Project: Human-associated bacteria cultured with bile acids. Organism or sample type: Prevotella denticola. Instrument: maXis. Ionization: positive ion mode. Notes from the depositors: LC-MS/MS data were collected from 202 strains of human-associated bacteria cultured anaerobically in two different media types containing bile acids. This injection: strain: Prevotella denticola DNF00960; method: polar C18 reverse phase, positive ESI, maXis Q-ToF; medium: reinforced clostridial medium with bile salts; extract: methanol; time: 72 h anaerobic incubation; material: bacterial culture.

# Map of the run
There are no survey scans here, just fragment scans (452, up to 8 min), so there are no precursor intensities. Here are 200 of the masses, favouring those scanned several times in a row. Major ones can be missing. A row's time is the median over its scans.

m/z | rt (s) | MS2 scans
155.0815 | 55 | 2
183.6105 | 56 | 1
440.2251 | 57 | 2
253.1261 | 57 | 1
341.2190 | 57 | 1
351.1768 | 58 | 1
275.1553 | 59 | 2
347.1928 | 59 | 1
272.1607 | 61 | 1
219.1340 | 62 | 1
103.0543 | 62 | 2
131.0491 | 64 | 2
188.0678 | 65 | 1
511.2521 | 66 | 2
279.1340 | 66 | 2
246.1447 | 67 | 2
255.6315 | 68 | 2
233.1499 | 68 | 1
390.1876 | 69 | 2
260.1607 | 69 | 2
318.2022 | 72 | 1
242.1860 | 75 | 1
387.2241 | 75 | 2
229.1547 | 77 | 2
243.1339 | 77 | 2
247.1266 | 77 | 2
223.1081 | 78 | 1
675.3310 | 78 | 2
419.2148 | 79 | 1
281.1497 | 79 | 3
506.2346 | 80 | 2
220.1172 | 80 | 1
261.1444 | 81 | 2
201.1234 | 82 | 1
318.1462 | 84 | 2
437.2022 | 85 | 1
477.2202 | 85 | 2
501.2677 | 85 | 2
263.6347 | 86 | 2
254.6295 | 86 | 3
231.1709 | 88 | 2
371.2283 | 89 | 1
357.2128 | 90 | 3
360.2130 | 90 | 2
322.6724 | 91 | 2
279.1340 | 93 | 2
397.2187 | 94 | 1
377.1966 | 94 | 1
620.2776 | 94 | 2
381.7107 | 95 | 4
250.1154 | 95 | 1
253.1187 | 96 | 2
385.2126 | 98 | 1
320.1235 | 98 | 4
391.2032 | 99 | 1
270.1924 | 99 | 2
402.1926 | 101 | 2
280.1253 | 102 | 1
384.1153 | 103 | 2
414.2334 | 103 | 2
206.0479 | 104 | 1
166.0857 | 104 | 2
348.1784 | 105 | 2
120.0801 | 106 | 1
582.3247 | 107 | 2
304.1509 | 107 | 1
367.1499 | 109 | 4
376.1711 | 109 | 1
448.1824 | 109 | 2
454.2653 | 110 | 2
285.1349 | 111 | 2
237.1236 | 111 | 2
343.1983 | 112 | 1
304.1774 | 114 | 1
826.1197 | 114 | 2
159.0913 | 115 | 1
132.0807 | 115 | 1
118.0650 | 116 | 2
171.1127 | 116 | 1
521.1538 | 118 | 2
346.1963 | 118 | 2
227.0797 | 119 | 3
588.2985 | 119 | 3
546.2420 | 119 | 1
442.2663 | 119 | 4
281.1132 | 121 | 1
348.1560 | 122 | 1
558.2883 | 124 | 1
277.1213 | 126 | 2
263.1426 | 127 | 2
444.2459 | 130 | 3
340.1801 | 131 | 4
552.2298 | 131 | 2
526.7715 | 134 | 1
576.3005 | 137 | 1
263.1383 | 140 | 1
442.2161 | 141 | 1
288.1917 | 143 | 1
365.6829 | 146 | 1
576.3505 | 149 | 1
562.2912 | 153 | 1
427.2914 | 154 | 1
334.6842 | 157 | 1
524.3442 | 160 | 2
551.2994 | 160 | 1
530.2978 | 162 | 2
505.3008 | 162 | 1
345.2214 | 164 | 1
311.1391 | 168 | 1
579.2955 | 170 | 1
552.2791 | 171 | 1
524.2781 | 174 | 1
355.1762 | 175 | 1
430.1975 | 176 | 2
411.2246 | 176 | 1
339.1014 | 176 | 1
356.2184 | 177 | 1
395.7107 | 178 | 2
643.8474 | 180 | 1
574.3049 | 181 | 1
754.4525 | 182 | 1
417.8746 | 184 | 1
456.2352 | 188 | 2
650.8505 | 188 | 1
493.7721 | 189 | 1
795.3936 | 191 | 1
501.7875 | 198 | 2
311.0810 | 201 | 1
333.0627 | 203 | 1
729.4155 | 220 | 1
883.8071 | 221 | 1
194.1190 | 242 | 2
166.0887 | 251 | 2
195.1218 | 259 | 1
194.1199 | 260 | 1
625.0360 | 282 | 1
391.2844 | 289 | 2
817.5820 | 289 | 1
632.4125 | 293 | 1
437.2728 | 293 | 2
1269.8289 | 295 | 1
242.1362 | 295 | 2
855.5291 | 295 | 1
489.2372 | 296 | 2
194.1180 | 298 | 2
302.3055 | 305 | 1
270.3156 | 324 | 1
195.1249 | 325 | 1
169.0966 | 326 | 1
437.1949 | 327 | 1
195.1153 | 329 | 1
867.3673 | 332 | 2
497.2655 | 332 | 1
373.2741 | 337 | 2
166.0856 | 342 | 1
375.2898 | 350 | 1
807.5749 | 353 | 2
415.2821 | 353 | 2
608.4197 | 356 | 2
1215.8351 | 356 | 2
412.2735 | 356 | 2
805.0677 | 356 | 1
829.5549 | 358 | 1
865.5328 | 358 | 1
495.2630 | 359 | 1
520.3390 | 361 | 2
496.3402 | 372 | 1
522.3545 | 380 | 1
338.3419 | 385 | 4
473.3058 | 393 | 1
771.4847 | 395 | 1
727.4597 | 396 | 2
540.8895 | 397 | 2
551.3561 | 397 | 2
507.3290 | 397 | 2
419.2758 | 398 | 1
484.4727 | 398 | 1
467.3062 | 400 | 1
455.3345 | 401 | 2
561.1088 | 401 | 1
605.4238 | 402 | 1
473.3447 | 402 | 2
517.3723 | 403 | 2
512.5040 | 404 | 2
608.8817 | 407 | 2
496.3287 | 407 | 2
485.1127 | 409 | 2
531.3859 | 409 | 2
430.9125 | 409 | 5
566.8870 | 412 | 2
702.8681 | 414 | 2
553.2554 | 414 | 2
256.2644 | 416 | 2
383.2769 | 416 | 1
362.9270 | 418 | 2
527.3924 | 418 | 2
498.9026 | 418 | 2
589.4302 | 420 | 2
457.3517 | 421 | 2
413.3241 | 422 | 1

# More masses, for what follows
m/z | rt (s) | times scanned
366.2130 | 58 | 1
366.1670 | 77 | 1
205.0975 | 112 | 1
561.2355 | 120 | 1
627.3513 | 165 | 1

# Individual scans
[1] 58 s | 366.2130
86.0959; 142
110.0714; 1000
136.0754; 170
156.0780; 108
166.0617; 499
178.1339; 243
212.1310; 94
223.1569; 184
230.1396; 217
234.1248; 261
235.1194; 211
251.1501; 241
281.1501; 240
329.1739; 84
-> Tentatively CCC(C)C(N)C(=O)NC(Cc1cnc[nH]1)C(=O)N1CCCC1C(=O)O or a related isomer (C17H27N5O4, [M+H]+).
Annotated peaks:
- 281.1501 C14H21N2O4+ (loss of C3H7N3)
- 251.1501 C12H19N4O2+
- 235.1194 C11H15N4O2+
- 223.1569 C13H21NO2+•
- 178.1339 C10H16N3+
- 166.0617 C7H8N3O2+
- 136.0754 C8H10NO+
- 110.0714 C5H8N3+
- 86.0959 C5H12N+

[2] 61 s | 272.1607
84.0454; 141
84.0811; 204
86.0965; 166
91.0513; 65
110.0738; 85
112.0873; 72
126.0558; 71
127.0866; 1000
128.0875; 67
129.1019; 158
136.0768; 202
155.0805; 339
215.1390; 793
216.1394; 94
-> Tentatively Gly-Pro-Val, CC(C)C(NC(=O)C1CCCN1C(=O)CN)C(=O)O or a related isomer (C12H21N3O4, [M+H]+).
Annotated peaks:
- 215.1390 C10H19N2O3+ (loss of C2H3NO)
- 155.0805 C7H11N2O2+
- 129.1019 C6H13N2O+
- 127.0866 C6H11N2O+
- 126.0558 C6H8NO2+
- 112.0873 C5H10N3+
- 86.0965 C5H12N+
- 84.0811 C5H10N+

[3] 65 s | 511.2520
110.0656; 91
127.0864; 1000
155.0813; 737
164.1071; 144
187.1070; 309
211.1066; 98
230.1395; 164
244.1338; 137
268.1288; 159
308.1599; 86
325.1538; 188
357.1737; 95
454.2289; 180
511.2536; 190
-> Tentatively CC(NC(=O)C1CCCN1C(=O)CNC(=O)C1CC(O)CN1C(=O)C1CCCN1C(=O)CN)C(=O)O or a related isomer (C22H34N6O8, [M+H]+).
Annotated peaks:
- 511.2536 C22H35N6O8+ precursor
- 454.2289 C20H32N5O7+ (loss of C2H3NO)
- 357.1737 C10H25N6O8+
- 325.1538 C19H21N2O3+
- 308.1599 C15H22N3O4+
- 268.1288 C12H18N3O4+
- 244.1338 C15H18NO2+
- 187.1070 C8H15N2O3+
- 164.1071 C10H14NO+
- 155.0813 C7H11N2O2+
- 127.0864 C6H11N2O+

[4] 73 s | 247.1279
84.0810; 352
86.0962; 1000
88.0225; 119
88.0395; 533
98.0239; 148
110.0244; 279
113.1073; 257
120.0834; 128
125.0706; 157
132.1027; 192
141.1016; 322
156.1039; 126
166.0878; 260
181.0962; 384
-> Likely aspartylleucine, CC(C)CC(NC(=O)C(N)CC(=O)O)C(=O)O or a close isomer (C10H18N2O5, [M+H]+).
Annotated peaks:
- 181.0962 C9H13N2O2+
- 141.1016 C7H13N2O+
- 132.1027 C6H14NO2+
- 125.0706 C6H9N2O+
- 113.1073 C6H13N2+
- 110.0244 C5H4NO2+
- 98.0239 C4H4NO2+
- 88.0395 C3H6NO2+
- 86.0962 C5H12N+
- 84.0810 C5H10N+
Structure candidates for C10H18N2O5 [M+H]+, most likely first:
- aspartylleucine, CC(C)CC(NC(=O)C(N)CC(=O)O)C(=O)O: 0.37
- Asp-Ile, CCC(C)C(NC(=O)C(N)CC(=O)O)C(=O)O: 0.04
- not listed: 0.59

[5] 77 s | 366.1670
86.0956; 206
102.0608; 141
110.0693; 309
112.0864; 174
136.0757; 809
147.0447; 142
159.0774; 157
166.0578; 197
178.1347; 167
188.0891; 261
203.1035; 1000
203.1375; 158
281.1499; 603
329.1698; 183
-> [M+Na]+ of C20H25NO4; best candidate, uncertain: Cilomilast, COc1ccc(C2(C#N)CCC(C(=O)O)CC2)cc1OC1CCCC1.
Annotated peaks:
- 281.1499 C17H22NaO2+ (loss of C3H3NO2)
- 203.1035 C11H16NaO2+
- 188.0891 C6H15NNaO4+
- 178.1347 C12H18O+•
- 159.0774 C9H12NaO+
- 147.0447 C9H7O2+
- 136.0757 C8H10NO+
- 86.0956 C5H12N+
Structure candidates for C20H25NO4 [M+Na]+, most likely first:
- Cilomilast, COc1ccc(C2(C#N)CCC(C(=O)O)CC2)cc1OC1CCCC1: 0.58
- not listed: 0.42

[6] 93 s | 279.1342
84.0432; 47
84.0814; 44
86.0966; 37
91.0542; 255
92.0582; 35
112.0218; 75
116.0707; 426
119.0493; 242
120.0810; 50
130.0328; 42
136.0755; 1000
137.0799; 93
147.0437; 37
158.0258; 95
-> Level 3: C14H18N2O4 | [M+H]+ | tyrosyl-proline or isomer | NC(Cc1ccc(O)cc1)C(=O)N1CCCC1C(=O)O.
Annotated peaks:
- 147.0437 C9H7O2+
- 136.0755 C8H10NO+
- 120.0810 C8H10N+
- 119.0493 C8H7O+
- 116.0707 C5H10NO2+
- 91.0542 C7H7+
- 86.0966 C5H12N+
- 84.0814 C5H10N+

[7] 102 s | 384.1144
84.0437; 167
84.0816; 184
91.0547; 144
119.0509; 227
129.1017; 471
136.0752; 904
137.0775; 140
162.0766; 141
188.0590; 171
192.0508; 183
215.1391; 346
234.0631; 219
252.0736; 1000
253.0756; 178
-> Likely S-N6-succinyladenosine, O=C(O)CC(Nc1ncnc2c1ncn2C1OC(CO)C(O)C1O)C(=O)O (C14H17N5O8, [M+H]+). Likely class: Purine nucleosides.
Annotated peaks:
- 252.0736 C9H10N5O4+
- 234.0631 C9H8N5O3+
- 188.0590 C10H8N2O2+•
- 136.0752 C8H10NO+
- 129.1017 C6H13N2O+
- 91.0547 C7H7+
- 84.0816 C5H10N+
- 84.0437 C4H6NO+
Structure candidates for C14H17N5O8 [M+H]+, most likely first:
- S-N6-succinyladenosine, O=C(O)CC(Nc1ncnc2c1ncn2C1OC(CO)C(O)C1O)C(=O)O: 0.77
- not listed: 0.23

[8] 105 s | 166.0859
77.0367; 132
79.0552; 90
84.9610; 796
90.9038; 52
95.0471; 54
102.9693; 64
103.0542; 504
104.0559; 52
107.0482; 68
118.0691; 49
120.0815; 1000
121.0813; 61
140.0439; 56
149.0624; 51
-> Likely Phenylalanine, NC(Cc1ccccc1)C(=O)O (C9H11NO2, [M+H]+). This scan alone may not settle the call.
Annotated peaks:
- 120.0815 C8H10N+ phenylalanine immonium
- 107.0482 C7H7O+ (loss of C2H5NO)
- 103.0542 C8H7+ (loss of CH5NO2)
Structure candidates for C9H11NO2 [M+H]+, most likely first:
- Phenylalanine, NC(Cc1ccccc1)C(=O)O: 0.78
- not listed: 0.22

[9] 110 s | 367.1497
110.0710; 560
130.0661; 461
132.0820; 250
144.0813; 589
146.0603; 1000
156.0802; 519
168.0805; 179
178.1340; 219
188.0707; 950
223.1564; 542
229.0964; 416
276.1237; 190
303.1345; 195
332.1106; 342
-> Tentative: 1-beta-D-Glucopyranosyl-L-tryptophan (C17H22N2O7, [M+H]+), NC(Cc1cn(C2OC(CO)C(O)C(O)C2O)c2ccccc12)C(=O)O, or a close isomer.
Annotated peaks:
- 303.1345 C16H19N2O4+ (loss of CH2O2 + H2O)
- 276.1237 C15H18NO4+ (loss of C2H5NO3)
- 229.0964 C13H13N2O2+
- 188.0707 C11H10NO2+
- 168.0805 C12H10N+
- 156.0802 C11H10N+
- 146.0603 C9H8NO+
- 144.0813 C10H10N+

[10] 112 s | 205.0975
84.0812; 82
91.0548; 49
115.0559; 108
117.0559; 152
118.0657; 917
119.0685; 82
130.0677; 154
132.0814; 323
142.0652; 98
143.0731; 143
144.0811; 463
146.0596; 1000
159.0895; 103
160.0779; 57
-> Formula C11H12N2O2, ion [M+H]+. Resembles Tryptophan (NC(Cc1c[nH]c2ccccc12)C(=O)O) but not peak for peak; possibly an isomer.
Annotated peaks:
- 146.0596 C9H8NO+ (loss of C2H5NO)
- 144.0811 C10H10N+ (loss of CH3NO2)
- 143.0731 C10H9N+•
- 142.0652 C10H8N+ (loss of CH5NO2)
- 132.0814 C9H10N+ (loss of C2H3NO2)
- 118.0657 C8H8N+ (loss of C3H5NO2)
- 91.0548 C7H7+

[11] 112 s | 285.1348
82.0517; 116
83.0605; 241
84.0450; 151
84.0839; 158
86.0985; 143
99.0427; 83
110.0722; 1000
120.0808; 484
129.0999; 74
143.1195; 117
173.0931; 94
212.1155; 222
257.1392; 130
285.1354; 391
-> Tentatively CYCLO(-HIS-PHE), O=C1NC(Cc2cnc[nH]2)C(=O)NC1Cc1ccccc1 or a related isomer (C15H16N4O2, [M+H]+).
Annotated peaks:
- 285.1354 C15H17N4O2+ precursor
- 257.1392 C14H17N4O+ (loss of CO)
- 120.0808 C8H10N+
- 84.0450 C4H6NO+
- 83.0605 C4H7N2+

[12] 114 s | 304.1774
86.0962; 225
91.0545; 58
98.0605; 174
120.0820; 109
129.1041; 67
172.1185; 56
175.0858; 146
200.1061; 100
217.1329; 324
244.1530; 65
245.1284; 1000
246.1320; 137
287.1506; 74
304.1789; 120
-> Likely N=C(N)NCCCC1NC(=O)C(Cc2ccccc2)NC1=O or a close isomer (C15H21N5O2, [M+H]+). Likely class: Carboxylic acids and derivatives.
Annotated peaks:
- 304.1789 C15H22N5O2+ precursor
- 287.1506 C15H19N4O2+ (loss of NH3)
- 245.1284 C14H17N2O2+ (loss of CH5N3)
- 217.1329 C13H17N2O+ (loss of C2H5N3O)
- 200.1061 C13H14NO+
- 175.0858 C10H11N2O+
- 172.1185 C6H14N5O+
- 98.0605 C5H8NO+
- 91.0545 C7H7+
- 86.0962 C5H12N+

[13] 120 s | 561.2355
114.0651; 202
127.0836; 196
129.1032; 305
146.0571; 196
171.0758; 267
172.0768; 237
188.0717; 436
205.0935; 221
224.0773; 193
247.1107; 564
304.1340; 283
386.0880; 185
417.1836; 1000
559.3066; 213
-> Tentatively phosphoramidon, CC(C)CC(NP(=O)(O)OC1OC(C)C(O)C(O)C1O)C(=O)NC(Cc1c[nH]c2ccccc12)C(=O)O or a related isomer (C23H34N3O10P, [M+NH4]+). This scan alone may not settle the call.
Annotated peaks:
- 417.1836 C21H28N3O4P+•
- 386.0880 C15H19N2O8P+•
- 224.0773 C7H14NO7+
- 205.0935 C6H13N4O4+
- 188.0717 C11H10NO2+
- 171.0758 C7H11N2O3+
- 129.1032 C6H13N2O+
Structure candidates for C23H34N3O10P [M+NH4]+, most likely first:
- phosphoramidon, CC(C)CC(NP(=O)(O)OC1OC(C)C(O)C(O)C1O)C(=O)NC(Cc1c[nH]c2ccccc12)C(=O)O: 0.30
- not listed: 0.70

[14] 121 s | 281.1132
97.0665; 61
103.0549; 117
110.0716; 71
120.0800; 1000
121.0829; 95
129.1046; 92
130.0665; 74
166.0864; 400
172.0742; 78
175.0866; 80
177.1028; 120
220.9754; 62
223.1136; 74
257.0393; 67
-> Tentatively Asp-Phe, NC(CC(=O)O)C(=O)NC(Cc1ccccc1)C(=O)O or a related isomer (C13H16N2O5, [M+H]+). Likely class: Carboxylic acids and derivatives.
Annotated peaks:
- 177.1028 C10H13N2O+
- 175.0866 C10H11N2O+
- 166.0864 C9H12NO2+
- 120.0800 C8H10N+
- 103.0549 C8H7+

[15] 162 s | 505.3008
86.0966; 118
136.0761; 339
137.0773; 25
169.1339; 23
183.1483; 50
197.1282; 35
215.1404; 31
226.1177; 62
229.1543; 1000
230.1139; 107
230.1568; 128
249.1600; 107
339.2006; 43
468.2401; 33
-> Tentatively CCC(C)C(NC(=O)C1CCCN1C(=O)C(NC(=O)C(N)Cc1ccc(O)cc1)C(C)CC)C(=O)O or a related isomer (C26H40N4O6, [M+H]+).
Annotated peaks:
- 339.2006 C16H27N4O4+
- 249.1600 C14H21N2O2+
- 230.1139 C9H16N3O4+
- 229.1543 C11H21N2O3+
- 226.1177 C10H16N3O3+
- 183.1483 C10H19N2O+
- 136.0761 C8H10NO+
- 86.0966 C5H12N+
Structure candidates for C26H40N4O6 [M+H]+, most likely first:
- CCC(C)C(NC(=O)C1CCCN1C(=O)C(NC(=O)C(N)Cc1ccc(O)cc1)C(C)CC)C(=O)O: 0.38
- CCC(C)C(NC(=O)C1CCCN1C(=O)C(CC(C)C)NC(=O)C(N)Cc1ccc(O)cc1)C(=O)O (in silico): 0.03
- CCC(C)C(NC(=O)C(N)Cc1ccc(O)cc1)C(=O)N1CCCC1C(=O)NC(CC(C)C)C(=O)O (in silico): 0.03
- not listed: 0.56

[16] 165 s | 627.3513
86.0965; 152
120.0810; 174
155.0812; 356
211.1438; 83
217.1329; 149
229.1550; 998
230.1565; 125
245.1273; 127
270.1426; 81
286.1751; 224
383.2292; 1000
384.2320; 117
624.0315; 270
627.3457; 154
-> Tentatively Isoleucine, L-prolyl-phenylalanyl-prolylglycyl-prolyl-, CCC(C)C(NC(=O)C1CCCN1C(=O)CNC(=O)C1CCCN1C(=O)C(Cc1ccccc1)NC(=O)C1CCCN1)C(=O)O or a related isomer (C32H46N6O7, [M+H]+).
Annotated peaks:
- 627.3457 C32H47N6O7+ precursor
- 383.2292 C18H31N4O5+
- 286.1751 C13H24N3O4+
- 229.1550 C11H21N2O3+
- 217.1329 C13H17N2O+
- 211.1438 C11H19N2O2+
- 155.0812 C7H11N2O2+
- 120.0810 C8H10N+
- 86.0965 C5H12N+

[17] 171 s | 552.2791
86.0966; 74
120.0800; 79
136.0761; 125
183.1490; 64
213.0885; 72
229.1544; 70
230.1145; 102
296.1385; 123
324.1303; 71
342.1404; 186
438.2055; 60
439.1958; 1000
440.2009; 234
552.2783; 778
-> Tentatively CCC(C)C(NC(=O)C1CCCN1C(=O)C(Cc1ccccc1)NC(=O)C1CCCN1C(=O)CN)C(=O)O or a related isomer (C27H39N5O6, [M+Na]+).
Annotated peaks:
- 552.2783 C27H39N5NaO6+ precursor
- 229.1544 C11H21N2O3+
- 213.0885 C12H14NaO2+
- 183.1490 C10H19N2O+
- 136.0761 C8H10NO+
- 120.0800 C8H10N+
- 86.0966 C5H12N+
Structure candidates for C27H39N5O6 [M+Na]+, most likely first:
- CCC(C)C(NC(=O)C1CCCN1C(=O)C(Cc1ccccc1)NC(=O)C1CCCN1C(=O)CN)C(=O)O: 0.11
- CC(C)CC(NC(=O)C1CCCN1C(=O)C(Cc1ccccc1)NC(=O)C1CCCN1C(=O)CN)C(=O)O: 0.05
- not listed: 0.84

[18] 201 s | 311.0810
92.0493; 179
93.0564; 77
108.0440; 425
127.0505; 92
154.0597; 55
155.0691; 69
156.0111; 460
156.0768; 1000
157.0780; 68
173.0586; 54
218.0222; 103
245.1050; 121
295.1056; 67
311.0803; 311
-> Likely Sulfadimethoxine, COc1cc(NS(=O)(=O)c2ccc(N)cc2)nc(OC)n1 (C12H14N4O4S, [M+H]+).
Annotated peaks:
- 311.0803 C12H15N4O4S+ precursor
- 218.0222 C6H8N3O4S+ (loss of C6H7N)
- 156.0768 C6H10N3O2+
- 156.0111 C6H6NO2S+
- 127.0505 C5H7N2O2+
- 108.0440 C6H6NO+
- 92.0493 C6H6N+
Structure candidates for C12H14N4O4S [M+H]+, most likely first:
- Sulfadimethoxine, COc1cc(NS(=O)(=O)c2ccc(N)cc2)nc(OC)n1: 0.78
- sulphamoprine, COc1cc(OC)nc(NS(=O)(=O)c2ccc(N)cc2)n1: 0.09
- Sulfadoxine, COc1ncnc(NS(=O)(=O)c2ccc(N)cc2)c1OC: 0.05
- not listed: 0.08

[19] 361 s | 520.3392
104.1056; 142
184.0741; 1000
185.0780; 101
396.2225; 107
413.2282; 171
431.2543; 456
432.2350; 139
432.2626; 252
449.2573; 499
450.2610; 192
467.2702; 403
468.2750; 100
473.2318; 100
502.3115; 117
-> [M+H]+ of LPC 18:2, C26H50NO7P (rule-based lipid annotation). The chain is known only by its carbons and double bonds.
Annotated peaks:
- 431.2543 C22H40O6P+ (loss of C4H11NO)
- 184.0741 C5H15NO4P+

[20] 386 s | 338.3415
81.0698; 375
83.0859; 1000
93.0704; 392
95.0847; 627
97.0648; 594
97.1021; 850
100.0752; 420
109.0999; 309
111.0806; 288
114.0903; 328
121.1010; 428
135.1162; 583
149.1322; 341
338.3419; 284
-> Level 3: C22H43NO | [M+H]+ | FA 22:1 amide or isomer. The chain is known only by its carbons and double bonds.
Annotated peaks:
- 338.3419 C22H44NO+ precursor
- 149.1322 C11H17+
- 135.1162 C10H15+
- 121.1010 C9H13+
- 111.0806 C7H11O+
- 100.0752 C5H10NO+
- 97.1021 C7H13+
- 97.0648 C6H9O+
- 95.0847 C7H11+
- 93.0704 C7H9+
- 83.0859 C6H11+
- 81.0698 C6H9+

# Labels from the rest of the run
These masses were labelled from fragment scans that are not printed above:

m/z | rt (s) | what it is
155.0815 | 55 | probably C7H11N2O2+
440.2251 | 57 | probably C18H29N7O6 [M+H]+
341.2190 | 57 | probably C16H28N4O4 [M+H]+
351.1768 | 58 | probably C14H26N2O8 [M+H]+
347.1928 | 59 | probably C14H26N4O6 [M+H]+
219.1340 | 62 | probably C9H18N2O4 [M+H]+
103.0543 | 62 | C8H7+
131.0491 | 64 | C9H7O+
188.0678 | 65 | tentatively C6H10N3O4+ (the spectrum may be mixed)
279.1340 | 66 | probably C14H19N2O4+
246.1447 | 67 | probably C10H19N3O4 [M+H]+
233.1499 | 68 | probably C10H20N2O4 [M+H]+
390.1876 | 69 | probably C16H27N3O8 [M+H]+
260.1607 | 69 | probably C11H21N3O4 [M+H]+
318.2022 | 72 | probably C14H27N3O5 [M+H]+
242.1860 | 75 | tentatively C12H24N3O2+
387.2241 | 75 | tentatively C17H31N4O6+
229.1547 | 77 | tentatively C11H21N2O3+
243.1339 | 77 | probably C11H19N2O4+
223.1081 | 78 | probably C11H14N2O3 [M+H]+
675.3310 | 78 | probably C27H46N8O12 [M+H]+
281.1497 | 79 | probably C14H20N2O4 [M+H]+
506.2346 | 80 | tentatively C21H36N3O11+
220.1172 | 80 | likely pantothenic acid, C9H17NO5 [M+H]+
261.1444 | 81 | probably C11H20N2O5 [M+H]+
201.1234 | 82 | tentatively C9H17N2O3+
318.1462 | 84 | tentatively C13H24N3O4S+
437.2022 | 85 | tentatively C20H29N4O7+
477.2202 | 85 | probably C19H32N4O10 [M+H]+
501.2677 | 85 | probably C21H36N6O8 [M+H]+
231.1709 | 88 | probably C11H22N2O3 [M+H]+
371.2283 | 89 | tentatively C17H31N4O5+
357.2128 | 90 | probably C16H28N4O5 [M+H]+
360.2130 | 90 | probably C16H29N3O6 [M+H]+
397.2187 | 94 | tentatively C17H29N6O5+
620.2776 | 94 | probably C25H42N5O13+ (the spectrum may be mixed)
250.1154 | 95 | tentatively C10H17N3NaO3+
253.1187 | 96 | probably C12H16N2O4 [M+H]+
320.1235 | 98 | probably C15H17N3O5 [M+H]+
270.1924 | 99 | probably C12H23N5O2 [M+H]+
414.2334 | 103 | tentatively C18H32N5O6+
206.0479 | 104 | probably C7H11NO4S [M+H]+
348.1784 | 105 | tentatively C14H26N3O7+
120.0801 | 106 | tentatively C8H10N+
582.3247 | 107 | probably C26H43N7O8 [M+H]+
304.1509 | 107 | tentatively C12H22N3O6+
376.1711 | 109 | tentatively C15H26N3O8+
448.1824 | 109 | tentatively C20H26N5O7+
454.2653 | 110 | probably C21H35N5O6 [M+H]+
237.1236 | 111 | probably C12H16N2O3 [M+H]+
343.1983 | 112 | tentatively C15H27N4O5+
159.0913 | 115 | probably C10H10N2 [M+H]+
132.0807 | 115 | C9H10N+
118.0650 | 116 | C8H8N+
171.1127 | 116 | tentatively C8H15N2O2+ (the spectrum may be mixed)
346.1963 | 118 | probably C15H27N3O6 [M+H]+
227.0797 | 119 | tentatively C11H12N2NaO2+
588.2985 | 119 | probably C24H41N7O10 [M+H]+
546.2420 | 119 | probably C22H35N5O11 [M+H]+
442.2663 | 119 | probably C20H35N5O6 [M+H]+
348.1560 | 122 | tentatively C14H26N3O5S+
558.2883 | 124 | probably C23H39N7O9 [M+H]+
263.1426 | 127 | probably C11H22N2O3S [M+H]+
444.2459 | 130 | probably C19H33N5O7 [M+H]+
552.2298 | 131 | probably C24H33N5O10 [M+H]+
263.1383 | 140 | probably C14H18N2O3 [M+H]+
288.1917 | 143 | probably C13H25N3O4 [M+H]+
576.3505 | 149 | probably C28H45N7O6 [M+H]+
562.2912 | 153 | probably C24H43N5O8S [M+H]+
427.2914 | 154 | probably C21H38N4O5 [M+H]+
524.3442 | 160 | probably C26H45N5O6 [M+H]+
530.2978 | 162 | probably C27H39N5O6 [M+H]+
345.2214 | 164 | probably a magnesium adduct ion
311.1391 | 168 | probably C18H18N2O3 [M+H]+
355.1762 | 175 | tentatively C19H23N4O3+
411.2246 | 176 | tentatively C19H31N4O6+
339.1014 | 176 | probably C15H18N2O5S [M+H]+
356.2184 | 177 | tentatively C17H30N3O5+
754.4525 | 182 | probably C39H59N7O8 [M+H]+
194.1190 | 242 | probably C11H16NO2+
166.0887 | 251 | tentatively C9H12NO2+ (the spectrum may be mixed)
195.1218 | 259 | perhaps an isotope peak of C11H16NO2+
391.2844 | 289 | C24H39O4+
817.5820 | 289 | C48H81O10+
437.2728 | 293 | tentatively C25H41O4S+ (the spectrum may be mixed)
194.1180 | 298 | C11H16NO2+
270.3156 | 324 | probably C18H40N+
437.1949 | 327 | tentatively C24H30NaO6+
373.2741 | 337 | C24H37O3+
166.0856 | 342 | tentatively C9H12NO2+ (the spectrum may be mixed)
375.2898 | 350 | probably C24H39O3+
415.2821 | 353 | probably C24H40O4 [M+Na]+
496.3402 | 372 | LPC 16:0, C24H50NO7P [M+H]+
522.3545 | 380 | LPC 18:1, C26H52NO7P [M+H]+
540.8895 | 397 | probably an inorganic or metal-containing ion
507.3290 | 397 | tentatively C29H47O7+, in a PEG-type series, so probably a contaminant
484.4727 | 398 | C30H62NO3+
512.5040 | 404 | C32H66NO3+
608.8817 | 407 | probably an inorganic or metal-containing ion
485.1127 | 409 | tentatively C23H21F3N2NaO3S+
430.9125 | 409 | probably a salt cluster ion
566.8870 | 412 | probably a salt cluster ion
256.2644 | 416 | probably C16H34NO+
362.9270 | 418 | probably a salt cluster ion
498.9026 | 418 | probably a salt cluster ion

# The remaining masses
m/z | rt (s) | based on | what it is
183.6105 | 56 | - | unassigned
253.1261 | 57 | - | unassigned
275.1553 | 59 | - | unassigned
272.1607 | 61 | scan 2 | tentatively Gly-Pro-Val or an isomer, C12H21N3O4 [M+H]+
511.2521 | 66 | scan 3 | tentatively CC(NC(=O)C1CCCN1C(=O)CNC(=O)C1CC(O)CN1C(=O)C1CCCN1C(=O)CN)C(=O)O or an isomer, C22H34N6O8 [M+H]+
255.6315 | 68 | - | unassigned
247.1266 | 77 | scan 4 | likely aspartylleucine or an isomer, C10H18N2O5 [M+H]+
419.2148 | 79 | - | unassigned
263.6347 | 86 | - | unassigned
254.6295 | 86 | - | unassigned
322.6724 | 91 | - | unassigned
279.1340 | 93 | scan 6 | tentatively tyrosyl-proline or an isomer, C14H18N2O4 [M+H]+
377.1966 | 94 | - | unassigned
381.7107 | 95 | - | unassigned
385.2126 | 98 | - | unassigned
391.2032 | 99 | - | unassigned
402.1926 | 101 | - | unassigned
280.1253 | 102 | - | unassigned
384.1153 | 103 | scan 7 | likely S-N6-succinyladenosine, C14H17N5O8 [M+H]+
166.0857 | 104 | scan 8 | likely Phenylalanine, C9H11NO2 [M+H]+
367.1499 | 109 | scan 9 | tentatively 1-beta-D-Glucopyranosyl-L-tryptophan or an isomer, C17H22N2O7 [M+H]+
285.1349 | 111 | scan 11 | tentatively CYCLO(-HIS-PHE) or an isomer, C15H16N4O2 [M+H]+
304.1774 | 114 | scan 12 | likely N=C(N)NCCCC1NC(=O)C(Cc2ccccc2)NC1=O or an isomer, C15H21N5O2 [M+H]+
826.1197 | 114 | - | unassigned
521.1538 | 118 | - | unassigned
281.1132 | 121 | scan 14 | tentatively Asp-Phe or an isomer, C13H16N2O5 [M+H]+
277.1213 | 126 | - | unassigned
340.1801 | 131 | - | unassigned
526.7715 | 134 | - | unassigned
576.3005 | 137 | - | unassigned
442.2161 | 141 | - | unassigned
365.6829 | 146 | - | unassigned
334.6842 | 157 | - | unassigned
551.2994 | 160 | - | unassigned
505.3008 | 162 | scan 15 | tentatively CCC(C)C(NC(=O)C1CCCN1C(=O)C(NC(=O)C(N)Cc1ccc(O)cc1)C(C)CC)C(=O)O or an isomer, C26H40N4O6 [M+H]+
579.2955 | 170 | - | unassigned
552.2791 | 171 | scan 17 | tentatively CCC(C)C(NC(=O)C1CCCN1C(=O)C(Cc1ccccc1)NC(=O)C1CCCN1C(=O)CN)C(=O)O or an isomer, C27H39N5O6 [M+Na]+
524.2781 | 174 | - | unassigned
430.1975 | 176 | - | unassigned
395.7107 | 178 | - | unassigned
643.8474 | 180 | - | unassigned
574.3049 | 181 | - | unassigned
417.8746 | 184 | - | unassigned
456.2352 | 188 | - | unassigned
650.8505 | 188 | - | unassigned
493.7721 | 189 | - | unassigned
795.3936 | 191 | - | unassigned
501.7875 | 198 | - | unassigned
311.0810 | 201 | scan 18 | likely Sulfadimethoxine, C12H14N4O4S [M+H]+, often an added standard
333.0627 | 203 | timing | probably [M+Na]+ of the molecule that gives 311.0810 (likely Sulfadimethoxine), often an added standard
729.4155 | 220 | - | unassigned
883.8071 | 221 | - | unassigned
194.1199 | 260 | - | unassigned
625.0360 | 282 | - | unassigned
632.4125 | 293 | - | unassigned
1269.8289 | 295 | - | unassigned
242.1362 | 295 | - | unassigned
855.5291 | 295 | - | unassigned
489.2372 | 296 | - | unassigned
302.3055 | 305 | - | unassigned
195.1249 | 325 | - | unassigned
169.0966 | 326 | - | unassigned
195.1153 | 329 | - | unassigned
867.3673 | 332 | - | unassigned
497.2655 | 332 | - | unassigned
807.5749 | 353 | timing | probably [2M+Na]+ of the molecule that gives 415.2821 (C24H40O4)
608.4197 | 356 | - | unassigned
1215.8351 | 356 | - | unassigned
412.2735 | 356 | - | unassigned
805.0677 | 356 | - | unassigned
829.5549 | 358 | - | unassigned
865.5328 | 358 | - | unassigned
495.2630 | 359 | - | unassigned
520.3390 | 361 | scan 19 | LPC 18:2, C26H50NO7P [M+H]+
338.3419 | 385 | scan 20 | tentatively FA 22:1 amide or an isomer, C22H43NO [M+H]+, usually a lab contaminant
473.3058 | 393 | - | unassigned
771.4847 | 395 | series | probably an ethoxylated polymer, one of a series with steps of C2H4O
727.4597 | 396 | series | probably an ethoxylated polymer, one of a series with steps of C2H4O
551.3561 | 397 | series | probably an ethoxylated polymer, one of a series with steps of C2H4O
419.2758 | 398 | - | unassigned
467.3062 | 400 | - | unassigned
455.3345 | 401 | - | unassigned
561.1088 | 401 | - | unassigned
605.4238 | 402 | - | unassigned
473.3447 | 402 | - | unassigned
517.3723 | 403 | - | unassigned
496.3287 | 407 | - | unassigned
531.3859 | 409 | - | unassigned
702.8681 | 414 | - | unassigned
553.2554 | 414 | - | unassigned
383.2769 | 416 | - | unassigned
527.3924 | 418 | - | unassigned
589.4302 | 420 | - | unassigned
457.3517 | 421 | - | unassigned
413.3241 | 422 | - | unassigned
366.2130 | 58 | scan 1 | tentatively CCC(C)C(N)C(=O)NC(Cc1cnc[nH]1)C(=O)N1CCCC1C(=O)O or an isomer, C17H27N5O4 [M+H]+
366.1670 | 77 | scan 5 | tentatively Cilomilast, C20H25NO4 [M+Na]+
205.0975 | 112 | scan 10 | tentatively Tryptophan or an isomer, C11H12N2O2 [M+H]+
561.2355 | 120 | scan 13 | tentatively phosphoramidon or an isomer, C23H34N3O10P [M+NH4]+
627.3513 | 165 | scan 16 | tentatively Isoleucine, L-prolyl-phenylalanyl-prolylglycyl-prolyl- or an isomer, C32H46N6O7 [M+H]+

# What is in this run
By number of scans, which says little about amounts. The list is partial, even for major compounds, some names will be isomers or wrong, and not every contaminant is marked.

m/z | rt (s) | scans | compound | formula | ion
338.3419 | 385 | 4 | tentatively FA 22:1 amide or an isomer, usually a lab contaminant | C22H43NO | [M+H]+
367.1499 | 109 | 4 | tentatively 1-beta-D-Glucopyranosyl-L-tryptophan or an isomer | C17H22N2O7 | [M+H]+
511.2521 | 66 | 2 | tentatively CC(NC(=O)C1CCCN1C(=O)CNC(=O)C1CC(O)CN1C(=O)C1CCCN1C(=O)CN)C(=O)O or an isomer | C22H34N6O8 | [M+H]+
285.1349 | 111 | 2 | tentatively CYCLO(-HIS-PHE) or an isomer | C15H16N4O2 | [M+H]+
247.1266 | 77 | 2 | likely aspartylleucine or an isomer | C10H18N2O5 | [M+H]+
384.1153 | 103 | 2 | likely S-N6-succinyladenosine | C14H17N5O8 | [M+H]+
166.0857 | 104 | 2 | likely Phenylalanine | C9H11NO2 | [M+H]+
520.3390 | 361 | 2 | LPC 18:2 | C26H50NO7P | [M+H]+
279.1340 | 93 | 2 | tentatively tyrosyl-proline or an isomer | C14H18N2O4 | [M+H]+
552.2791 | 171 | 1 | tentatively CCC(C)C(NC(=O)C1CCCN1C(=O)C(Cc1ccccc1)NC(=O)C1CCCN1C(=O)CN)C(=O)O or an isomer | C27H39N5O6 | [M+Na]+
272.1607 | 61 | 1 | tentatively Gly-Pro-Val or an isomer | C12H21N3O4 | [M+H]+
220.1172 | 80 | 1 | likely pantothenic acid | C9H17NO5 | [M+H]+
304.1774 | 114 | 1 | likely N=C(N)NCCCC1NC(=O)C(Cc2ccccc2)NC1=O or an isomer | C15H21N5O2 | [M+H]+
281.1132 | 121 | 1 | tentatively Asp-Phe or an isomer | C13H16N2O5 | [M+H]+
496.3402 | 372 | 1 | LPC 16:0 | C24H50NO7P | [M+H]+
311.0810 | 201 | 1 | likely Sulfadimethoxine, often an added standard | C12H14N4O4S | [M+H]+
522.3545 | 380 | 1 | LPC 18:1 | C26H52NO7P | [M+H]+
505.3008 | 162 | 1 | tentatively CCC(C)C(NC(=O)C1CCCN1C(=O)C(NC(=O)C(N)Cc1ccc(O)cc1)C(C)CC)C(=O)O or an isomer | C26H40N4O6 | [M+H]+
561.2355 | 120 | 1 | tentatively phosphoramidon or an isomer | C23H34N3O10P | [M+NH4]+
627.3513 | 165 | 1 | tentatively Isoleucine, L-prolyl-phenylalanyl-prolylglycyl-prolyl- or an isomer | C32H46N6O7 | [M+H]+
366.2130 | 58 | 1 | tentatively CCC(C)C(N)C(=O)NC(Cc1cnc[nH]1)C(=O)N1CCCC1C(=O)O or an isomer | C17H27N5O4 | [M+H]+
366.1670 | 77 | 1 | tentatively Cilomilast | C20H25NO4 | [M+Na]+
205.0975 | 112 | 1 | tentatively Tryptophan or an isomer | C11H12N2O2 | [M+H]+